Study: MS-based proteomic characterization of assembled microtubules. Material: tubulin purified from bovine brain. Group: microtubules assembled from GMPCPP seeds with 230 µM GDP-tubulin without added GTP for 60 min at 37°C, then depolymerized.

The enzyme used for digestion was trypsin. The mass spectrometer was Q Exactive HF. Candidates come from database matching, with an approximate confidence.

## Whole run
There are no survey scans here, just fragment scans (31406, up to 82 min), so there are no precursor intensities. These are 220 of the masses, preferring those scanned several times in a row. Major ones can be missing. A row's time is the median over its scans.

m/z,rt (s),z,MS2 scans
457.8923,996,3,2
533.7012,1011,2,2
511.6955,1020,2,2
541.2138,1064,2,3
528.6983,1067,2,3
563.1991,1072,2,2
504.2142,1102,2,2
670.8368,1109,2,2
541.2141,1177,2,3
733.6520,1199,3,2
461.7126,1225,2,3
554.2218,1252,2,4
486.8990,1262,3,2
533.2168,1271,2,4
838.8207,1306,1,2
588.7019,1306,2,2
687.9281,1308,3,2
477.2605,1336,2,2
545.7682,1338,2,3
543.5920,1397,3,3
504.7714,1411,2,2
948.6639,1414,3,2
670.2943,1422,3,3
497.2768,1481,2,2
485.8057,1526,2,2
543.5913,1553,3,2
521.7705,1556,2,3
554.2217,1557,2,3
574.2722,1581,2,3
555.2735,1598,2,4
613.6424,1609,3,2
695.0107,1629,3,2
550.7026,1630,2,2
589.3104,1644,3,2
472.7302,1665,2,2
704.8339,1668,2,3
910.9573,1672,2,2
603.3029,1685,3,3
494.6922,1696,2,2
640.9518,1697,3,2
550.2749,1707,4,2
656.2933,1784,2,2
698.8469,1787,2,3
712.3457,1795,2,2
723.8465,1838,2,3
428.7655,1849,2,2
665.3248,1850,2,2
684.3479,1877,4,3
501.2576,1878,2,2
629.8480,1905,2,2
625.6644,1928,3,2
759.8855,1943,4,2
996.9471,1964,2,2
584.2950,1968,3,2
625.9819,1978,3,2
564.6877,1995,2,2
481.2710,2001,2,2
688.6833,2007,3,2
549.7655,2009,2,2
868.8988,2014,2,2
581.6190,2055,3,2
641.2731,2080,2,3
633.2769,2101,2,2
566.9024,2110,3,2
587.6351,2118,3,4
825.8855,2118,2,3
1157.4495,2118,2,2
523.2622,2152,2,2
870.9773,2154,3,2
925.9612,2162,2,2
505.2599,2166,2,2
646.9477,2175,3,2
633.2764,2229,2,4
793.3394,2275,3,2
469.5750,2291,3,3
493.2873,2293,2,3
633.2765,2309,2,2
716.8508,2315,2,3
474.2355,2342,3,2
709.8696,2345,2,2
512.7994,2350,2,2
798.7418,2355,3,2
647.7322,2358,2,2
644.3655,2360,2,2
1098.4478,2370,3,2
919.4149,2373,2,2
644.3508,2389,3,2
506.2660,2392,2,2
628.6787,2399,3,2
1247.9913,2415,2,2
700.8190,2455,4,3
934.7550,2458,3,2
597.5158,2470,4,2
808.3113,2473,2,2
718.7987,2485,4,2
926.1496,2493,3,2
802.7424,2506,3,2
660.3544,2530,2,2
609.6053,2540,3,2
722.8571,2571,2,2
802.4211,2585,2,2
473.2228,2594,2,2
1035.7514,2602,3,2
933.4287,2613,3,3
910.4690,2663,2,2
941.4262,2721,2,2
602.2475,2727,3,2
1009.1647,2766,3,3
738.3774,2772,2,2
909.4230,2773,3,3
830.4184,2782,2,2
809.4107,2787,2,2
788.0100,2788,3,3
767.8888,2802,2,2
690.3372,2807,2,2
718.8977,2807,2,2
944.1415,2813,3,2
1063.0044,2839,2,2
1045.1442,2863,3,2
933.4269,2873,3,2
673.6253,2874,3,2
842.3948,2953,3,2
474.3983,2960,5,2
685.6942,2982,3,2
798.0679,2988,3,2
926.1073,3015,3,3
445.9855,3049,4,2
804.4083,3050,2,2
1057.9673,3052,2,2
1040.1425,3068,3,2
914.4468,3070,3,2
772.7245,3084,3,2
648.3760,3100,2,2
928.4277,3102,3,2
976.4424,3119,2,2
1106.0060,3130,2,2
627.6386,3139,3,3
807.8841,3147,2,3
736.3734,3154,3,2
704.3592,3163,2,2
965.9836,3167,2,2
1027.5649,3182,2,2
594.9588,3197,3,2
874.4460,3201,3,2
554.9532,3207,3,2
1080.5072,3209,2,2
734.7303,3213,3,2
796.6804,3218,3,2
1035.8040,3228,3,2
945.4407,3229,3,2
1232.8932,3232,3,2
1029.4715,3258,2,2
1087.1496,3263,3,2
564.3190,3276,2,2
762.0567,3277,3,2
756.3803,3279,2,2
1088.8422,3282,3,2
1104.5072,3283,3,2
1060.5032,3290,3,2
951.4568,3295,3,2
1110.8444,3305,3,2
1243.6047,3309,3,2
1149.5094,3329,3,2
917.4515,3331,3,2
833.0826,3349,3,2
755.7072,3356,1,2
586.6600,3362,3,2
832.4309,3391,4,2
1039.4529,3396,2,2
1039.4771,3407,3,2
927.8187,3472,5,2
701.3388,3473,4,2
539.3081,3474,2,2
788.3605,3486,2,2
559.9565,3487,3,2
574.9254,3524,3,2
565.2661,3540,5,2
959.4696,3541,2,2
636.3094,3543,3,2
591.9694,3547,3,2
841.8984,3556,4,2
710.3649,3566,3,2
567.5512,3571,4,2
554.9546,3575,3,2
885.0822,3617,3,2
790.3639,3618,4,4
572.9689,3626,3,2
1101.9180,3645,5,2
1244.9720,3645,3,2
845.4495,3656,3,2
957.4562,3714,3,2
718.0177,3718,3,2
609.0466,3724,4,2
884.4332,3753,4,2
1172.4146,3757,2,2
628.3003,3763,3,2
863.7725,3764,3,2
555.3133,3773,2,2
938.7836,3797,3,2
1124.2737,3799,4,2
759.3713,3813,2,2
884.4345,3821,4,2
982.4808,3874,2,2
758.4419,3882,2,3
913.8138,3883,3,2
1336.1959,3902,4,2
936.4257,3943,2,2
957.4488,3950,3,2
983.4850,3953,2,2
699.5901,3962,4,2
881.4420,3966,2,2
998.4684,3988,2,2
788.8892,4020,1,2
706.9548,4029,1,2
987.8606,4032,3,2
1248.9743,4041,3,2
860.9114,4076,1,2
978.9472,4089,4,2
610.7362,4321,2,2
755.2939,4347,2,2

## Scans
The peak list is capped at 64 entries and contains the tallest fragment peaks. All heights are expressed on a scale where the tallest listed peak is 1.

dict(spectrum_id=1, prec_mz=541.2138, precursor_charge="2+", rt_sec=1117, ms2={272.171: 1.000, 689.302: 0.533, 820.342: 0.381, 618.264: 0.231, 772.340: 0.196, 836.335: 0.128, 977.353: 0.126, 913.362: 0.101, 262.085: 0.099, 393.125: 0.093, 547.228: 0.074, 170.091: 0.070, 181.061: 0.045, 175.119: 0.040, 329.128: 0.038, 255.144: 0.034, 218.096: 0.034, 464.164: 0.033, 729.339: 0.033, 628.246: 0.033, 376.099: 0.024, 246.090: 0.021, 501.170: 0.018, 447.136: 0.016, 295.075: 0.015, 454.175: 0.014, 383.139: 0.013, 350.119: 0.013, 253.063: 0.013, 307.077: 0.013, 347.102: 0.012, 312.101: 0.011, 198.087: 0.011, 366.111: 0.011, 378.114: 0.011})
Ion assignments: 175.119 is y1, 198.087 is b2-CH4SO, 255.144 is y2-NH3, 262.085 is b2, 272.171 is y2, 329.128 is b3-CH4SO, 347.102 is int(AC[Carbamidomethyl]D), 350.119 is int(M[Oxidation]MA), 376.099 is b3-NH3, 393.125 is b3, 447.136 is b4-NH3, 464.164 is b4, 547.228 is y4, 618.264 is y5, 689.302 is y6, 820.342 is y7
Call: NM[Oxidation]MAAC[Carbamidomethyl]DPR
Certainty: 0.65
Competing matches: NMM[Oxidation]AAC[Carbamidomethyl]DPR (confidence 0.35)
Source protein: Tubulin beta-2B chain (TUBB2B, Q6B856) (or a close relative)

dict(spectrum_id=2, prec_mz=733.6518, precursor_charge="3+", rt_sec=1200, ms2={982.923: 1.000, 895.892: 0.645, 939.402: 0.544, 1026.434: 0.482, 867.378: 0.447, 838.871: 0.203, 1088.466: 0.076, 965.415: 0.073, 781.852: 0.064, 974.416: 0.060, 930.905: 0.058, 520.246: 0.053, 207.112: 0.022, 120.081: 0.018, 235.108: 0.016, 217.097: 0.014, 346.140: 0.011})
Ion assignments: 120.081 is imm(F), 207.112 is a2, 217.097 is b2-H2O, 235.108 is b2, 520.246 is y6, 781.852 is y17 2+, 838.871 is y19 2+, 867.378 is y20 2+, 895.892 is y21 2+, 930.905 is y22-NH3 2+, 939.402 is y22 2+, 974.416 is y23-NH3 2+, 982.923 is y23 2+, 1026.434 is y24 2+, 1088.466 is y12
Call: FSSSGGGGGGGRFSSSSGYGGGSSR
Certainty: 0.90
Source protein: Keratin, type I cytoskeletal 9 (KRT9, P35527, Homo sapiens) (or a close relative), a common contaminant

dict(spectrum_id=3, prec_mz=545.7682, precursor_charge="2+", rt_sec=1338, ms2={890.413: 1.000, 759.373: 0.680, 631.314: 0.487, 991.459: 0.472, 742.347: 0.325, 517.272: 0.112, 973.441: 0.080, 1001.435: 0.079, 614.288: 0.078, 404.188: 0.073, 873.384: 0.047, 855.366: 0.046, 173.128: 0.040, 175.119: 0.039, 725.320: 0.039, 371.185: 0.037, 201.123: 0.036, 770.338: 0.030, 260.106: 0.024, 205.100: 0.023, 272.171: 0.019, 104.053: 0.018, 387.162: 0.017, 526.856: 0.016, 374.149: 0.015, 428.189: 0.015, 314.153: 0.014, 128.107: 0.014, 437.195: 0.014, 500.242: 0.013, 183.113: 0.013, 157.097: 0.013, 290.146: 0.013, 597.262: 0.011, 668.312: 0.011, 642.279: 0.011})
Ion assignments: 104.053 is imm(M), 173.128 is a2, 175.119 is y1, 183.113 is b2-H2O, 201.123 is b2, 260.106 is int(MQ), 290.146 is y2, 314.153 is b3-H2O, 371.185 is y6-H2O 2+, 374.149 is int(MQN), 387.162 is y3-NH3, 404.188 is y3, 437.195 is y7-NH3 2+, 500.242 is y4-NH3, 517.272 is y4, 614.288 is y5-NH3, 631.314 is y5, 742.347 is y6-NH3, 759.373 is y6, 873.384 is y7-NH3, 890.413 is y7, 991.459 is y8
Call: VTMQNLNDR
Certainty: 0.99
Source protein: Keratin, type I cytoskeletal 10 (KRT10, P13645, Homo sapiens) (or a close relative), a common contaminant

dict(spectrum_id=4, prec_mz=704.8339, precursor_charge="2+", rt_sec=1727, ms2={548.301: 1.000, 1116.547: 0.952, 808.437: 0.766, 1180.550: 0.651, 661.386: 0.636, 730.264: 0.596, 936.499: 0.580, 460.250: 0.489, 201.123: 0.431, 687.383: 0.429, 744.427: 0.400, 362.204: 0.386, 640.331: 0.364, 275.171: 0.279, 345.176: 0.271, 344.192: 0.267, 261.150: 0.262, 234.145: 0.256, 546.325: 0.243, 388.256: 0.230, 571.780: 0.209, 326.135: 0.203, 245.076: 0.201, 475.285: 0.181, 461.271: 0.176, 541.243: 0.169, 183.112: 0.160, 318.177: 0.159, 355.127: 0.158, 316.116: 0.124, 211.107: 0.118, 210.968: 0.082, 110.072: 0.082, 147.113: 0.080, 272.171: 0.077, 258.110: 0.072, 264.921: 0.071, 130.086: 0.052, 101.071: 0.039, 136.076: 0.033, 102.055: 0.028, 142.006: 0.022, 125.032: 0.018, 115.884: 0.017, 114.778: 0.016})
Ion assignments: 101.071 is imm(Q), 102.055 is a1, 130.086 is y1-NH3, 147.113 is y1, 201.123 is a2, 211.107 is b2-H2O, 234.145 is y2, 245.076 is int(DE), 258.110 is int(EQ), 326.135 is b3-H2O, 344.192 is y3-H2O, 345.176 is y3-NH3, 362.204 is y3, 461.271 is y4, 548.301 is y5, 661.386 is y6, 730.264 is b6-H2O, 744.427 is y7-CH4SO, 1116.547 is y10-CH4SO, 1180.550 is y10
Call: EVDEQM[Oxidation]LSVQSK
Certainty: 0.99
Source protein: Tubulin beta-4A chain (TUBB4A, Q3ZBU7)

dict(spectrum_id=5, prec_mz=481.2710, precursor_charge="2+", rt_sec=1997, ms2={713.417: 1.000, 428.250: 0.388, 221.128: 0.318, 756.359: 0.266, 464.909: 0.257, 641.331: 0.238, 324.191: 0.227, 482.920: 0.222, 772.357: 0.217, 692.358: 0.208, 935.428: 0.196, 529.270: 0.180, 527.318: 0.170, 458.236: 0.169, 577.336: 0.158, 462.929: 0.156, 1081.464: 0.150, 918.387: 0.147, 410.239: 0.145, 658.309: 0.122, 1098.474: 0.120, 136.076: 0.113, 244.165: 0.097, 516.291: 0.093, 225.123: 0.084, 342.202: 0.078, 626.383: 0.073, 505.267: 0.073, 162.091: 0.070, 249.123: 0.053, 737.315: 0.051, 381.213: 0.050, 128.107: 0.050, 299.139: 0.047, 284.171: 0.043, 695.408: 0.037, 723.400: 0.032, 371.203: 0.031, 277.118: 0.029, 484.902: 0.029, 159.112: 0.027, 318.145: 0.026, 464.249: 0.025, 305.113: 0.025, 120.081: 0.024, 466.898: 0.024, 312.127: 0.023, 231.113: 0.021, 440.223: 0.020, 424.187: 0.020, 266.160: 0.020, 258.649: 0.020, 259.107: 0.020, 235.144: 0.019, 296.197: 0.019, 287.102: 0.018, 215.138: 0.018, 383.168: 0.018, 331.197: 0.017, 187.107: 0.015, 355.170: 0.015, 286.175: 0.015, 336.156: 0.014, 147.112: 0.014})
Ion assignments: 120.081 is imm(F), 147.112 is y1, 221.128 is a2, 231.113 is b2-H2O, 244.165 is y2, 249.123 is b2, 286.175 is int(SVV), 296.197 is int(VVP), 318.145 is b3-H2O, 331.197 is y3, 336.156 is b3, 381.213 is int(VPSP), 410.239 is y4-H2O, 428.250 is y4, 527.318 is y5, 626.383 is y6, 695.408 is y7-H2O, 713.417 is y7
Call: TFSVVPSPK
Certainty: 0.99
Source protein: Tubulin beta-4B chain (TUBB4B, Q3MHM5) (or a close relative)

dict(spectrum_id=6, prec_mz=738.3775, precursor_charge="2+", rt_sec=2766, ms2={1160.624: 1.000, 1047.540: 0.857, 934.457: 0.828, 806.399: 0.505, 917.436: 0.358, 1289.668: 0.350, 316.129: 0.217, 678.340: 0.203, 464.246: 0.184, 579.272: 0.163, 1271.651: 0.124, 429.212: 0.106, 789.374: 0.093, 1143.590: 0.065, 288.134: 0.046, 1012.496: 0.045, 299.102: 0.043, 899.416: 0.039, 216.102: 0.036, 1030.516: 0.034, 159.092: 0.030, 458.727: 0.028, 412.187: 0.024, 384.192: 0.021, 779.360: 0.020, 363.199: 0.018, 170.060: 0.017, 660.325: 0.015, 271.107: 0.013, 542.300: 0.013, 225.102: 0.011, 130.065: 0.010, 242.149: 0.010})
Ion assignments: 159.092 is imm(W), 242.149 is int(LQ), 288.134 is a2, 316.129 is b2, 363.199 is y3, 429.212 is b3, 458.727 is y8-H2O 2+, 464.246 is y4, 542.300 is b4, 579.272 is y5, 660.325 is y6-H2O, 678.340 is y6, 789.374 is y7-NH3, 806.399 is y7, 917.436 is y8-NH3, 934.457 is y8, 1030.516 is y9-NH3, 1047.540 is y9, 1143.590 is y10-NH3, 1160.624 is y10, 1271.651 is y11-H2O, 1289.668 is y11
Call: WELLQQVDTSTR
Certainty: 0.99
Source protein: Keratin, type II cytoskeletal 1 (KRT1, P04264, Homo sapiens) (or a close relative), a common contaminant

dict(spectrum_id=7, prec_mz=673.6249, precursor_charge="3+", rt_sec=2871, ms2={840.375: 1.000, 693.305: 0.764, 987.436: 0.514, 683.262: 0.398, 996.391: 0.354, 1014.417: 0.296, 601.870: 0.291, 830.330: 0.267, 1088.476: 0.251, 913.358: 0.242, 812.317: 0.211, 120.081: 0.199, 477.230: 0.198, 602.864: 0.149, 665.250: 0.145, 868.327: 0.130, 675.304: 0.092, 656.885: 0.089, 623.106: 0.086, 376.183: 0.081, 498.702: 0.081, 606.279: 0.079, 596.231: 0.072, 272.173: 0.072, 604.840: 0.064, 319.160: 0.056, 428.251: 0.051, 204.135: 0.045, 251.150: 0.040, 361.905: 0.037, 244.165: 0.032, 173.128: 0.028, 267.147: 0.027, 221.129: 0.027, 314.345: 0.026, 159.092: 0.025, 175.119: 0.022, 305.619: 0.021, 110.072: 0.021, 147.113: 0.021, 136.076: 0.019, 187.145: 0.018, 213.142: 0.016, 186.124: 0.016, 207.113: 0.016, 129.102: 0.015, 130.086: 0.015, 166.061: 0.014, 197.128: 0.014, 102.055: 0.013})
Ion assignments: 102.055 is imm(E), 110.072 is imm(H), 120.081 is imm(F), 129.102 is y1-H2O, 130.086 is y1-NH3, 147.113 is y1, 186.124 is y2-H2O, 204.135 is y2, 251.150 is b2, 319.160 is y3, 376.183 is y4, 477.230 is y5, 596.231 is b5, 606.279 is y6, 665.250 is b6-H2O, 683.262 is b6, 693.305 is y7, 812.317 is b7-H2O, 830.330 is b7, 840.375 is y8, 987.436 is y9, 1014.417 is b9-H2O
Call: IHDDDSFTTFFSETGN[Deamidated]GK
Certainty: 0.99
Source protein: Tubulin alpha-8 chain (TUBA8, Q2HJB8)

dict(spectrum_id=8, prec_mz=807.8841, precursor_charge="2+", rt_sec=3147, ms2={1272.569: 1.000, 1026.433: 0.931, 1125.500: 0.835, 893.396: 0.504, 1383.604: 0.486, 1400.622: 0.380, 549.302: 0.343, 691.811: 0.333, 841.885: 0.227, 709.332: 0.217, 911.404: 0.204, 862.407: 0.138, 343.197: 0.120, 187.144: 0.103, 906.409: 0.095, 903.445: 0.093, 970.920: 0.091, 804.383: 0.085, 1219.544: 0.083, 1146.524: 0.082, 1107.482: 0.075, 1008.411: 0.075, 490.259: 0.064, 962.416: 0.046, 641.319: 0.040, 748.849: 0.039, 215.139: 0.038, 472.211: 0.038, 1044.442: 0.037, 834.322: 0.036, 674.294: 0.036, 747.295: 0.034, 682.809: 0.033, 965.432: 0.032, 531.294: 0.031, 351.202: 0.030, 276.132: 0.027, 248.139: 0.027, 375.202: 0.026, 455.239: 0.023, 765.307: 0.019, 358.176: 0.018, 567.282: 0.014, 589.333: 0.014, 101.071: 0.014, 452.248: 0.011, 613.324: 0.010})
Ion assignments: 101.071 is imm(Q), 187.144 is a2, 215.139 is b2, 248.139 is int(QF-CO), 276.132 is int(QF), 343.197 is b3, 351.202 is y3, 375.202 is int(QFV), 452.248 is y4, 531.294 is y5-H2O, 549.302 is y5, 589.333 is b5, 691.811 is y11-H2O 2+, 709.332 is y6, 748.849 is y12-NH3 2+, 893.396 is y7-H2O, 911.404 is y7, 1026.433 is y8, 1107.482 is y9-H2O, 1125.500 is y9, 1272.569 is y10, 1383.604 is y11-NH3, 1400.622 is y11
Call: TIQFVDW[Oxidation]C[Carbamidomethyl]PTGFK
Certainty: 0.90
Source protein: Tubulin alpha-1D chain (TUBA1D, Q2HJ86) (or a close relative)

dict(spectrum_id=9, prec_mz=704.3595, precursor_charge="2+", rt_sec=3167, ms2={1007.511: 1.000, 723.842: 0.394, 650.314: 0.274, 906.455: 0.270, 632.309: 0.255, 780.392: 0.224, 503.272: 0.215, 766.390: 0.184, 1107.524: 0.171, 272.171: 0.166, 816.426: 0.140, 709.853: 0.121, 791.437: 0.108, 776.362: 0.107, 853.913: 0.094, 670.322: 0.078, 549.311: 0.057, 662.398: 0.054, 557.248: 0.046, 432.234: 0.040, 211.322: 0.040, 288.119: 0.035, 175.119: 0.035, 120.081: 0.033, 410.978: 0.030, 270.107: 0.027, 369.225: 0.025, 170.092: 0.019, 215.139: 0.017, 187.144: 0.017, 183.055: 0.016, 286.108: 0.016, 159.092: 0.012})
Ion assignments: 120.081 is imm(F), 175.119 is y1, 270.107 is b3-H2O, 288.119 is b3, 549.311 is y4, 662.398 is y5, 791.437 is y6, 906.455 is y7, 1007.511 is y8
Call: ADTLTDEINFLR
Certainty: 0.99
Source protein: Keratin, type II cytoskeletal 6A (KRT6A, P02538, Homo sapiens) (or a close relative), a common contaminant

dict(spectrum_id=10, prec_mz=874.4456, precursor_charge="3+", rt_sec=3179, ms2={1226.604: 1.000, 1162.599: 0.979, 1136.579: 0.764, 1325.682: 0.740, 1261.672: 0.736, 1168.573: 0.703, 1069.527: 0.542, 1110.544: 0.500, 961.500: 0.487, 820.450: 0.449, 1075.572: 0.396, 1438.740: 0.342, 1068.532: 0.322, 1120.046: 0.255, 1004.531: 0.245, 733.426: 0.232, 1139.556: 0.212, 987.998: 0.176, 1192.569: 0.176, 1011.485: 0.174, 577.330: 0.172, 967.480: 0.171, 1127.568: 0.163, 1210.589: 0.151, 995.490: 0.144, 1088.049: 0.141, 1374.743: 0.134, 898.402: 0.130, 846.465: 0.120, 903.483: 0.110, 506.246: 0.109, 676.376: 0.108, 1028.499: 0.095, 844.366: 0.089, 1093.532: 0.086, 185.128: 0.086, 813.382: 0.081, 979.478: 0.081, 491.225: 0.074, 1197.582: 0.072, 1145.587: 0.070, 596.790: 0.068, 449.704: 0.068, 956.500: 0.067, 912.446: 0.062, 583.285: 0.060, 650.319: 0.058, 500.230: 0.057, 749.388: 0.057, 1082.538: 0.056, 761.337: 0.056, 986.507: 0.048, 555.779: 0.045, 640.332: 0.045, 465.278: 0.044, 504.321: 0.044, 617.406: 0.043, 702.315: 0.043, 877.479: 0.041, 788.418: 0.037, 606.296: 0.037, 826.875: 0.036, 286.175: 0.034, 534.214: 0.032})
Ion assignments: 185.128 is b2, 286.175 is b3, 577.330 is y5, 583.285 is b11-H2O 2+, 640.332 is b12-NH3 2+, 733.426 is y7, 788.418 is y15 2+, 820.450 is y8, 903.483 is y9-CH4SO, 967.480 is y9, 979.478 is y19-NH3 2+, 987.998 is y19 2+, 1004.531 is y10-CH4SO, 1028.499 is b10-H2O, 1068.532 is y10, 1069.527 is y20 2+, 1075.572 is y11-CH4SO, 1088.049 is y21-CH4SO 2+, 1120.046 is y21 2+, 1136.579 is y22-CH4SO 2+, 1139.556 is y11, 1162.599 is y12-CH4SO, 1168.573 is y22 2+, 1210.589 is y23-NH3 2+, 1226.604 is y12, 1261.672 is y13-CH4SO, 1325.682 is y13, 1438.740 is y14
Call: LATPTYGDLNHLVSATM[Oxidation]SGVTTSLR
Certainty: 0.99
Source protein: Tubulin beta-3 chain (TUBB3, Q2T9S0)

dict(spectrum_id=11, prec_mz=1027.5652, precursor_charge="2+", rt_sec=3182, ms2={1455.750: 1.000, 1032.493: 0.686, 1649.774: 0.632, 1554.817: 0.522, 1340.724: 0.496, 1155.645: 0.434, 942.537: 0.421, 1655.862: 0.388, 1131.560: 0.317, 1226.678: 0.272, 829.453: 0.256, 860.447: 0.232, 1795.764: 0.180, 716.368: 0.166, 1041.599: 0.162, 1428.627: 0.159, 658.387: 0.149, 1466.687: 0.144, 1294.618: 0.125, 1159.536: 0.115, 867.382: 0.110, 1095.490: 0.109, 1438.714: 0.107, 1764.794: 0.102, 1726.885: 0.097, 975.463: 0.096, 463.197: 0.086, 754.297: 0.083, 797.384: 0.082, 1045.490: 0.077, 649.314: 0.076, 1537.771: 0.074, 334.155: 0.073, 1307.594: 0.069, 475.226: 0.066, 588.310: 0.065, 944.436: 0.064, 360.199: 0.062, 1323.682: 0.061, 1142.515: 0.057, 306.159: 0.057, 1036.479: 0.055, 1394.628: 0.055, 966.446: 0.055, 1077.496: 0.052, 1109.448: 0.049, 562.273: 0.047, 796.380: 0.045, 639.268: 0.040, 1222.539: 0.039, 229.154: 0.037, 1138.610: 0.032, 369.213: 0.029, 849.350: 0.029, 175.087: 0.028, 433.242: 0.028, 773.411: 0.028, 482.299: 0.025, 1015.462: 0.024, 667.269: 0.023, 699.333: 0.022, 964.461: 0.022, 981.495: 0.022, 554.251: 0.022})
Ion assignments: 360.199 is y3, 475.226 is y4, 482.299 is b5-H2O, 588.310 is y5, 699.333 is y6-NH3, 716.368 is y6, 829.453 is y7, 942.537 is y8, 1041.599 is y9, 1138.610 is y10-NH3, 1155.645 is y10, 1226.678 is y11, 1323.682 is y12-NH3, 1340.724 is y12, 1438.714 is y13-NH3, 1455.750 is y13, 1537.771 is y14-NH3, 1554.817 is y14, 1655.862 is y15, 1726.885 is y16
Call: ILTATVDNANVLLQIDNAR
Certainty: 0.99
Source protein: Keratin, type I cytoskeletal 14 (KRT14, P02533, Homo sapiens) (or a close relative), a common contaminant

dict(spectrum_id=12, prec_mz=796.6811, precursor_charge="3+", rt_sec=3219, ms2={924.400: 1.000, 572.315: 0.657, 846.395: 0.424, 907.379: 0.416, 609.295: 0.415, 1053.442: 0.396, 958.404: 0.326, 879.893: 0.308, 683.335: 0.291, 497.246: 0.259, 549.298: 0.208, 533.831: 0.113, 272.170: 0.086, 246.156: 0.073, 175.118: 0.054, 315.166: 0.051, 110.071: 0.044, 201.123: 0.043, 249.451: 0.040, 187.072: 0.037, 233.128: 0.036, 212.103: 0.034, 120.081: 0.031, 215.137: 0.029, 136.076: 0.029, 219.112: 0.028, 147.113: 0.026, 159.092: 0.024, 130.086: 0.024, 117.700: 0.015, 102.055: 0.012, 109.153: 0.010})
Ion assignments: 102.055 is imm(E), 110.071 is imm(H), 120.081 is imm(F), 136.076 is imm(Y), 159.092 is imm(W), 175.118 is y1, 187.072 is int(GE), 233.128 is a2, 246.156 is y2, 497.246 is b4, 609.295 is y5, 683.335 is b5, 846.395 is b6, 907.379 is y8-NH3, 924.400 is y8, 1053.442 is y9
Call: [Acetyl]-AFVHWYVGEGM[Oxidation]EEGEFSEAR
Certainty: 0.25
Competing matches: anything else (confidence 0.75)
Source protein: Tubulin alpha-1B chain (P81947) (or a close relative), if the peptide is right

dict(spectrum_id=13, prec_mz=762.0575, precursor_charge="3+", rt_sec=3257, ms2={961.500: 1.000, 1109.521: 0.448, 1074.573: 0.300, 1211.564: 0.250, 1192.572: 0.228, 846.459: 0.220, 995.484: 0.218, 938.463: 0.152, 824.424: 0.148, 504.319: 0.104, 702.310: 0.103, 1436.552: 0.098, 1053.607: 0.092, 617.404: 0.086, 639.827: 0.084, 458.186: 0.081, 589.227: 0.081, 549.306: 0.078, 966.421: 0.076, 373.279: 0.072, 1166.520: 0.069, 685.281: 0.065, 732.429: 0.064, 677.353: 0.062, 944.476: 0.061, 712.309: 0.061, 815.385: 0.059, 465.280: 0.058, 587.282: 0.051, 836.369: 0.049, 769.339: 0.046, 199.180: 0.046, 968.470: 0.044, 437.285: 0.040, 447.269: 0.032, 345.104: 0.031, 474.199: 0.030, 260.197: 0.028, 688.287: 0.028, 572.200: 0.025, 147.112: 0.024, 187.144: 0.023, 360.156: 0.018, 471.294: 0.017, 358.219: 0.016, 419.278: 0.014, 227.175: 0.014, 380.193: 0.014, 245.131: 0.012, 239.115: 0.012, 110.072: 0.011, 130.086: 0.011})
Ion assignments: 110.072 is imm(H), 130.086 is y1-NH3, 147.112 is y1, 187.144 is y3 2+, 199.180 is a2, 227.175 is b2, 239.115 is int(TH), 245.131 is int(IM), 260.197 is y2, 345.104 is int(DND), 360.156 is int(PN[Deamidated]F), 373.279 is y3, 437.285 is a4, 447.269 is b4-H2O, 458.186 is int(LDND), 465.280 is b4, 474.199 is int(PN[Deamidated]FN), 504.319 is y4, 617.404 is y5, 677.353 is b6, 732.429 is y6, 824.424 is b7, 846.459 is y7, 938.463 is b8, 944.476 is y8-NH3, 961.500 is y8, 995.484 is b9, 1074.573 is y9, 1109.521 is b10, 1192.572 is b11-H2O
Call: IITHPN[Deamidated]FNGNTLDNDIMLIK
Certainty: 0.95
Source protein: Trypsin (P00761, Sus scrofa), a common contaminant

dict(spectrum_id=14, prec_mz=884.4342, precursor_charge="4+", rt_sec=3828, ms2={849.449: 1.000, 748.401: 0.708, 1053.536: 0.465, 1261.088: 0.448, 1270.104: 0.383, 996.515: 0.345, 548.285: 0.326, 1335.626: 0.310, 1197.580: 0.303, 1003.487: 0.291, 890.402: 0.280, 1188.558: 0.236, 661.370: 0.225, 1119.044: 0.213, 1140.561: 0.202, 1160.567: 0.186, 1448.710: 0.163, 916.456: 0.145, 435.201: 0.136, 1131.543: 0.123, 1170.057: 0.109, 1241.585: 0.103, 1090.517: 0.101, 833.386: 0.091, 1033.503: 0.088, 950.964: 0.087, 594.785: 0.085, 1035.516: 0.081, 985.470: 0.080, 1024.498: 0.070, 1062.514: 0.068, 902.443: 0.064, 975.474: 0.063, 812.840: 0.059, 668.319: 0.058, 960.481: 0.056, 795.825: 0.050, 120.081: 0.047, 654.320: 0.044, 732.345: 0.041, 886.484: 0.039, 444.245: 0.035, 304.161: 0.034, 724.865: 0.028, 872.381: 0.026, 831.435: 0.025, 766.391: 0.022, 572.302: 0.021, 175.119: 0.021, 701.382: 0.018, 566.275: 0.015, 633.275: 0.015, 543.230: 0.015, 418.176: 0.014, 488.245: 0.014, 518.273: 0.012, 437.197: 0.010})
Ion assignments: 120.081 is imm(F), 175.119 is y1, 304.161 is y2, 418.176 is y3-NH3, 435.201 is y3, 437.197 is b8-NH3 2+, 444.245 is b4, 518.273 is y9-H2O 2+, 548.285 is y4, 566.275 is b10 2+, 572.302 is b5, 594.785 is b11 2+, 661.370 is y5, 668.319 is b12 2+, 724.865 is b13 2+, 748.401 is y6, 831.435 is y7-H2O, 833.386 is b7, 849.449 is y7, 872.381 is b8-H2O, 890.402 is b8, 916.456 is b16 2+, 950.964 is b17-H2O 2+, 985.470 is b9-H2O, 996.515 is y8, 1003.487 is b9, 1024.498 is b18-H2O 2+, 1033.503 is b18 2+, 1035.516 is y9-H2O, 1053.536 is y9, 1090.517 is b20 2+, 1119.044 is b21 2+, 1131.543 is b10, 1140.561 is y10, 1160.567 is b22-H2O 2+, 1188.558 is b11, 1197.580 is y11, 1241.585 is b24 2+, 1261.088 is b25-H2O 2+, 1270.104 is b25 2+, 1335.626 is b12, 1448.710 is b13
Call: KLSDQC[Carbamidomethyl]TGLQGFLVFHSFGGGTGSGFTSLLMER
Certainty: 0.99
Source protein: Tubulin alpha-4A chain (TUBA4A, P81948)

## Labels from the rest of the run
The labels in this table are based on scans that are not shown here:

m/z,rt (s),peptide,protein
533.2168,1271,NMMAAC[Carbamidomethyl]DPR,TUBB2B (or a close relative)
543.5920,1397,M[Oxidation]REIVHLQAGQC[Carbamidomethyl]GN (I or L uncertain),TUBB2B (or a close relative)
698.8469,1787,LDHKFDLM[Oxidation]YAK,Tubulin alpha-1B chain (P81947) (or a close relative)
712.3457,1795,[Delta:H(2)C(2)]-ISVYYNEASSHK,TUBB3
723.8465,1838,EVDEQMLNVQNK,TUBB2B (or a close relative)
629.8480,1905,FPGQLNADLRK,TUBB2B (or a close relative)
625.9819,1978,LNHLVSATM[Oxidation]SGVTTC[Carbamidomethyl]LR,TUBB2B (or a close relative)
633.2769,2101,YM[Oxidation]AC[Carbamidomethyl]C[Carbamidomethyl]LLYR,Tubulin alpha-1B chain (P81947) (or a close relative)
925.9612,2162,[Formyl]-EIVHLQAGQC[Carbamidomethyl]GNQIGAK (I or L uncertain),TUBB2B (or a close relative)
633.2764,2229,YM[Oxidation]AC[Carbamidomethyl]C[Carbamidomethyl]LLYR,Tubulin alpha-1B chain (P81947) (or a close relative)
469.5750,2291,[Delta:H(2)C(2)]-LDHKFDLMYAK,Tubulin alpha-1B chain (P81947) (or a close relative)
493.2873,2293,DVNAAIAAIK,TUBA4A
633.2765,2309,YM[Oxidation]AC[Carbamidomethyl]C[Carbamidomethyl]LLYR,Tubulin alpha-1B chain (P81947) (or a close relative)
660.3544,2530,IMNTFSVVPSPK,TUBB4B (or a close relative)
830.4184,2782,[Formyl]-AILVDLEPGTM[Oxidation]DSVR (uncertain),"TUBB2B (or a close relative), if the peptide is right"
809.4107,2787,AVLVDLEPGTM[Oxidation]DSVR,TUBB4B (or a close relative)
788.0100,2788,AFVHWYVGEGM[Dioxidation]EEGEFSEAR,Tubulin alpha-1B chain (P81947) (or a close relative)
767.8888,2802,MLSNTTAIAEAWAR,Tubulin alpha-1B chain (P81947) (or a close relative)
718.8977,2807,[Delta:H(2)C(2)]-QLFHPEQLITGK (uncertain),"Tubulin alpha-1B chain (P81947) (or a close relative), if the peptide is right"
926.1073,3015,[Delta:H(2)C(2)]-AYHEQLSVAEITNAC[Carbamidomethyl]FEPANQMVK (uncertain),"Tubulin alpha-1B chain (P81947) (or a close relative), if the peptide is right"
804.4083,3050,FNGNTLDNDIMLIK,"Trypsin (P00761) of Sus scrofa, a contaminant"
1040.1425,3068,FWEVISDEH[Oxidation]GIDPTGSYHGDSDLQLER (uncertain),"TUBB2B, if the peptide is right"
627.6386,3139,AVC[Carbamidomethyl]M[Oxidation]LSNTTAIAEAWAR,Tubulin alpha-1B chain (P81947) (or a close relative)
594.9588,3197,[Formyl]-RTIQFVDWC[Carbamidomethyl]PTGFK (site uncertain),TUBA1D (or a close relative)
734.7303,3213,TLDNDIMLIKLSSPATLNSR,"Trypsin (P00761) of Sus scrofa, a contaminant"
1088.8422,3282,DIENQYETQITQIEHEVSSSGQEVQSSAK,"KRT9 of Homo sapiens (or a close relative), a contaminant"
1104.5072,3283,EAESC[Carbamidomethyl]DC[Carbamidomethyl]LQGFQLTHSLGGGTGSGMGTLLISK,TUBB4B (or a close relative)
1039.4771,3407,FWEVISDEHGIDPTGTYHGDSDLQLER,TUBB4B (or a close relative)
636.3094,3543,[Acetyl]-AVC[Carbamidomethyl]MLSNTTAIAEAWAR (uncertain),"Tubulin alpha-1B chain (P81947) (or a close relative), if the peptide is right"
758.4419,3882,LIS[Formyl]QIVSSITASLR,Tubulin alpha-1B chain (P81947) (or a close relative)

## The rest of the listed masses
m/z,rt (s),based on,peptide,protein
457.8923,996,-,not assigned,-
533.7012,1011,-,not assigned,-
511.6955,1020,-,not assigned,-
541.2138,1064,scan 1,NM[Oxidation]MAAC[Carbamidomethyl]DPR (site uncertain),TUBB2B (or a close relative)
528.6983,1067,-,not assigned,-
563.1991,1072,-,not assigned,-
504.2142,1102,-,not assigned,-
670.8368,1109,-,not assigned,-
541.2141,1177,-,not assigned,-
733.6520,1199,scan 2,FSSSGGGGGGGRFSSSSGYGGGSSR,"KRT9 of Homo sapiens (or a close relative), a contaminant"
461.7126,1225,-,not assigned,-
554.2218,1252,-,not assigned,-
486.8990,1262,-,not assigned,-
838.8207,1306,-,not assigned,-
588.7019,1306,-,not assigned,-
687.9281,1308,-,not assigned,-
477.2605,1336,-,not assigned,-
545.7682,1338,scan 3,VTMQNLNDR,"KRT10 of Homo sapiens (or a close relative), a contaminant"
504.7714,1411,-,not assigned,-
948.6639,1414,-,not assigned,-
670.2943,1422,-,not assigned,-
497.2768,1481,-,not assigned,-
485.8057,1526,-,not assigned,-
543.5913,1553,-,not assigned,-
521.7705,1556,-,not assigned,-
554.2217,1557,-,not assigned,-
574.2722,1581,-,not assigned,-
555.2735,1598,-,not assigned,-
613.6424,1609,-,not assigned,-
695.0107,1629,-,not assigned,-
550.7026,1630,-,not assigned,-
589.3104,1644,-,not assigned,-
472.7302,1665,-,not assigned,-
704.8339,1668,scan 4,EVDEQM[Oxidation]LSVQSK,TUBB4A
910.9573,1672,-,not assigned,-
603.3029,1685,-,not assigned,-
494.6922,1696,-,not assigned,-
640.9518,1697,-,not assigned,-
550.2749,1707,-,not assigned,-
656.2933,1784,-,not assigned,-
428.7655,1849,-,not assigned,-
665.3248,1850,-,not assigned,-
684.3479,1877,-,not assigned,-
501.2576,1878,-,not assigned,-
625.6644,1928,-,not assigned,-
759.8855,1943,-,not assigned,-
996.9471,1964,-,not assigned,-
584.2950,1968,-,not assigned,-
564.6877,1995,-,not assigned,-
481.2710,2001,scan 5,TFSVVPSPK,TUBB4B (or a close relative)
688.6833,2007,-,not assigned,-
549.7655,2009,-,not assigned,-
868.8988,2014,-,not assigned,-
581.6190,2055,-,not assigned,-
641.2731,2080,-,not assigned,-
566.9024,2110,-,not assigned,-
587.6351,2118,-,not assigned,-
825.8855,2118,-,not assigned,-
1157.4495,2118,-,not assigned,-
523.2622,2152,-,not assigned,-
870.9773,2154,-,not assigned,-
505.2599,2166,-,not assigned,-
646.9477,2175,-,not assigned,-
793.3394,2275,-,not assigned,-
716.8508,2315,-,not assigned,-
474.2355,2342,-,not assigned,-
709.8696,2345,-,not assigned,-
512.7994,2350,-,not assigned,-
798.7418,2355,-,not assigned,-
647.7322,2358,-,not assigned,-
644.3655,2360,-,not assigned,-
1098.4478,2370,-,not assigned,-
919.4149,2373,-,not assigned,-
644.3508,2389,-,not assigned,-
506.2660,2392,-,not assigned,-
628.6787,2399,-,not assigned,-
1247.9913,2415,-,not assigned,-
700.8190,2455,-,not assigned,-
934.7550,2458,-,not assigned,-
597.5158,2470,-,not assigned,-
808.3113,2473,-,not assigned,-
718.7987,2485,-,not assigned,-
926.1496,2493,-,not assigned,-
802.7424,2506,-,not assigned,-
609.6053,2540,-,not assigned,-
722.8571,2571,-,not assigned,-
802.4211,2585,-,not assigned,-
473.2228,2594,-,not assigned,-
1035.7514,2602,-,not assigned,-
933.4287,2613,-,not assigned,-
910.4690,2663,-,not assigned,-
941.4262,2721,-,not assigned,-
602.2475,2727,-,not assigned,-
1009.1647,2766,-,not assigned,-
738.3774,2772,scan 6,WELLQQVDTSTR,"KRT1 of Homo sapiens (or a close relative), a contaminant"
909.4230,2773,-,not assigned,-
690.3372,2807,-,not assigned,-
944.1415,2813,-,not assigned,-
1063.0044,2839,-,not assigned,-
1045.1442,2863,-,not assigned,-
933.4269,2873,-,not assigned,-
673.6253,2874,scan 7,IHDDDSFTTFFSETGN[Deamidated]GK,TUBA8
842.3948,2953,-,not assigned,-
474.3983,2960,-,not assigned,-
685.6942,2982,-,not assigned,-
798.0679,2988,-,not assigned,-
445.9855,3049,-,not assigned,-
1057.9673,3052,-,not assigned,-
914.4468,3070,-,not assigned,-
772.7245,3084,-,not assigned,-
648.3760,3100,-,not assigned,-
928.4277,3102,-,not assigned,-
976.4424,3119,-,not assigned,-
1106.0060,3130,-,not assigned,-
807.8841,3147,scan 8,TIQFVDW[Oxidation]C[Carbamidomethyl]PTGFK,TUBA1D (or a close relative)
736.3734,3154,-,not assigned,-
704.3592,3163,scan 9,ADTLTDEINFLR,"KRT6A of Homo sapiens (or a close relative), a contaminant"
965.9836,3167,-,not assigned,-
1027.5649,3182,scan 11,ILTATVDNANVLLQIDNAR,"KRT14 of Homo sapiens (or a close relative), a contaminant"
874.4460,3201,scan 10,LATPTYGDLNHLVSATM[Oxidation]SGVTTSLR,TUBB3
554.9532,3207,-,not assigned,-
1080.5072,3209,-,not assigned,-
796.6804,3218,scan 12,[Acetyl]-AFVHWYVGEGM[Oxidation]EEGEFSEAR (only a guess),"Tubulin alpha-1B chain (P81947) (or a close relative), if the peptide is right"
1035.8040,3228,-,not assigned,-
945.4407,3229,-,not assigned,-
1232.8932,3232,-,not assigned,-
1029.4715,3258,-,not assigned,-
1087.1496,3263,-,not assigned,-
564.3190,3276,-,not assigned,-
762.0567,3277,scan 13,IITHPN[Deamidated]FNGNTLDNDIMLIK,"Trypsin (P00761) of Sus scrofa, a contaminant"
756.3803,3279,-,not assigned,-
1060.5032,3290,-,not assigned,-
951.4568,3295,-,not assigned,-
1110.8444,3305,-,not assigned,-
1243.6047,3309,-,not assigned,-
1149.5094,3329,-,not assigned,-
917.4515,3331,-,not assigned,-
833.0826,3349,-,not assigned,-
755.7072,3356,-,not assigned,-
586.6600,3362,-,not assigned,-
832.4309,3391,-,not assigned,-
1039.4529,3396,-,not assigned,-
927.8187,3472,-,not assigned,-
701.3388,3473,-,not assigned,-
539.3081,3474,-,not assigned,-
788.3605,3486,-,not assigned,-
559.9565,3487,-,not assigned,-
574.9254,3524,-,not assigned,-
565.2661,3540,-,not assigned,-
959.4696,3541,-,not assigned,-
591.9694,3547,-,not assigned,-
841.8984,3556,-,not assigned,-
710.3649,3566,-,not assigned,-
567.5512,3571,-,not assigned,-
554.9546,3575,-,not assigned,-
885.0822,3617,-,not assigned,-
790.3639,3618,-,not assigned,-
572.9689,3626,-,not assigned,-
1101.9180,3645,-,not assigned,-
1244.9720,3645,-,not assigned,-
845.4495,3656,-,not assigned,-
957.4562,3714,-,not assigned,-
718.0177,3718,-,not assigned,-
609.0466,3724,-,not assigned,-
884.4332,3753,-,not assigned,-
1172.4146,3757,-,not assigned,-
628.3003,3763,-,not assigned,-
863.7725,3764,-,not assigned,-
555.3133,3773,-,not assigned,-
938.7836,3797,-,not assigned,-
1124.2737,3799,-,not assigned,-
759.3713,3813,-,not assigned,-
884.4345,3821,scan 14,KLSDQC[Carbamidomethyl]TGLQGFLVFHSFGGGTGSGFTSLLMER,TUBA4A
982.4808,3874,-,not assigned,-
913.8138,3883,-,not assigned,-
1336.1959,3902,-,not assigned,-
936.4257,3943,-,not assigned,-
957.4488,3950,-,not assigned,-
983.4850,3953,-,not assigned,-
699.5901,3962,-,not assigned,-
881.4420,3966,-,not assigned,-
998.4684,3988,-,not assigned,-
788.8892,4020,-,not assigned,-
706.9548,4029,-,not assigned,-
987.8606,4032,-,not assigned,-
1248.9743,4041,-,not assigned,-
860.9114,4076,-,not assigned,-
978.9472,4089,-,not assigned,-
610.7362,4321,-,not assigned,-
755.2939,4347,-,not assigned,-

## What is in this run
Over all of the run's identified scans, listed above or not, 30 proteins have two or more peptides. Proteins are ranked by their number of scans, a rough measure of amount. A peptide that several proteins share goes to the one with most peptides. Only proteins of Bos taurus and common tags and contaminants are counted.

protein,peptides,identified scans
Tubulin alpha-1B chain (P81947),133,569
"Tubulin beta-2B chain (TUBB2B, Q6B856)",111,500
"Tubulin beta-3 chain (TUBB3, Q2T9S0)",47,173
"Tubulin beta-4B chain (TUBB4B, Q3MHM5)",26,96
"Trypsin (P00761, Sus scrofa), a common contaminant",22,78
"Tubulin beta-4A chain (TUBB4A, Q3ZBU7)",14,62
"Keratin, type I cytoskeletal 10 (KRT10, P13645, Homo sapiens), a common contaminant",38,58
"Keratin, type II cytoskeletal 1 (KRT1, P04264, Homo sapiens), a common contaminant",34,56
"Keratin, type I cytoskeletal 9 (KRT9, P35527, Homo sapiens), a common contaminant",33,55
"Tubulin alpha-4A chain (TUBA4A, P81948)",16,37
"Keratin, type II cytoskeletal 2 epidermal (KRT2, P35908, Homo sapiens), a common contaminant",29,33
"Tubulin alpha-1D chain (TUBA1D, Q2HJ86) (or a close relative)",4,30
"Keratin, type I cytoskeletal 16 (KRT16, P08779, Homo sapiens), a common contaminant",21,24
"Tubulin alpha-8 chain (TUBA8, Q2HJB8)",12,24
"Keratin, type II cytoskeletal 6A (KRT6A, P02538, Homo sapiens), a common contaminant",14,17
"Keratin, type II cytoskeletal 5 (KRT5, Q5XQN5)",9,14
"Keratin, type I cytoskeletal 14 (KRT14, P02533, Homo sapiens), a common contaminant",9,14
"Tubulin beta-5 chain (TUBB5, Q2KJD0)",4,11
"Tubulin alpha-1C chain (TUBA1C, Q3ZCJ7)",2,6
"Cytochrome c (CYCS, P62894)",5,5
"Keratin, type I cytoskeletal 17 (KRT17, Q04695, Homo sapiens), a common contaminant",4,5
"Keratin, type II cytoskeletal 5 (KRT5, P13647, Homo sapiens), a common contaminant",4,4
"Glycogen phosphorylase, muscle form (PYGM, P00489, Oryctolagus cuniculus), a common contaminant",3,3
"Desmoglein-1 (DSG1, Q02413, Homo sapiens), a common contaminant",3,3
"Filaggrin-2 (FLG2, Q5D862, Homo sapiens), a common contaminant",3,3
"Desmoplakin (DSP, E1BKT9)",3,3
"Tubulin alpha-3 chain (TUBA3, Q32KN8)",2,3
"Alpha-S1-casein (CSN1S1, P02662)",2,2
"Streptavidin (P22629, Streptomyces avidinii), a common contaminant",2,2
"KRT4 protein (KRT4, A4IFP2)",2,2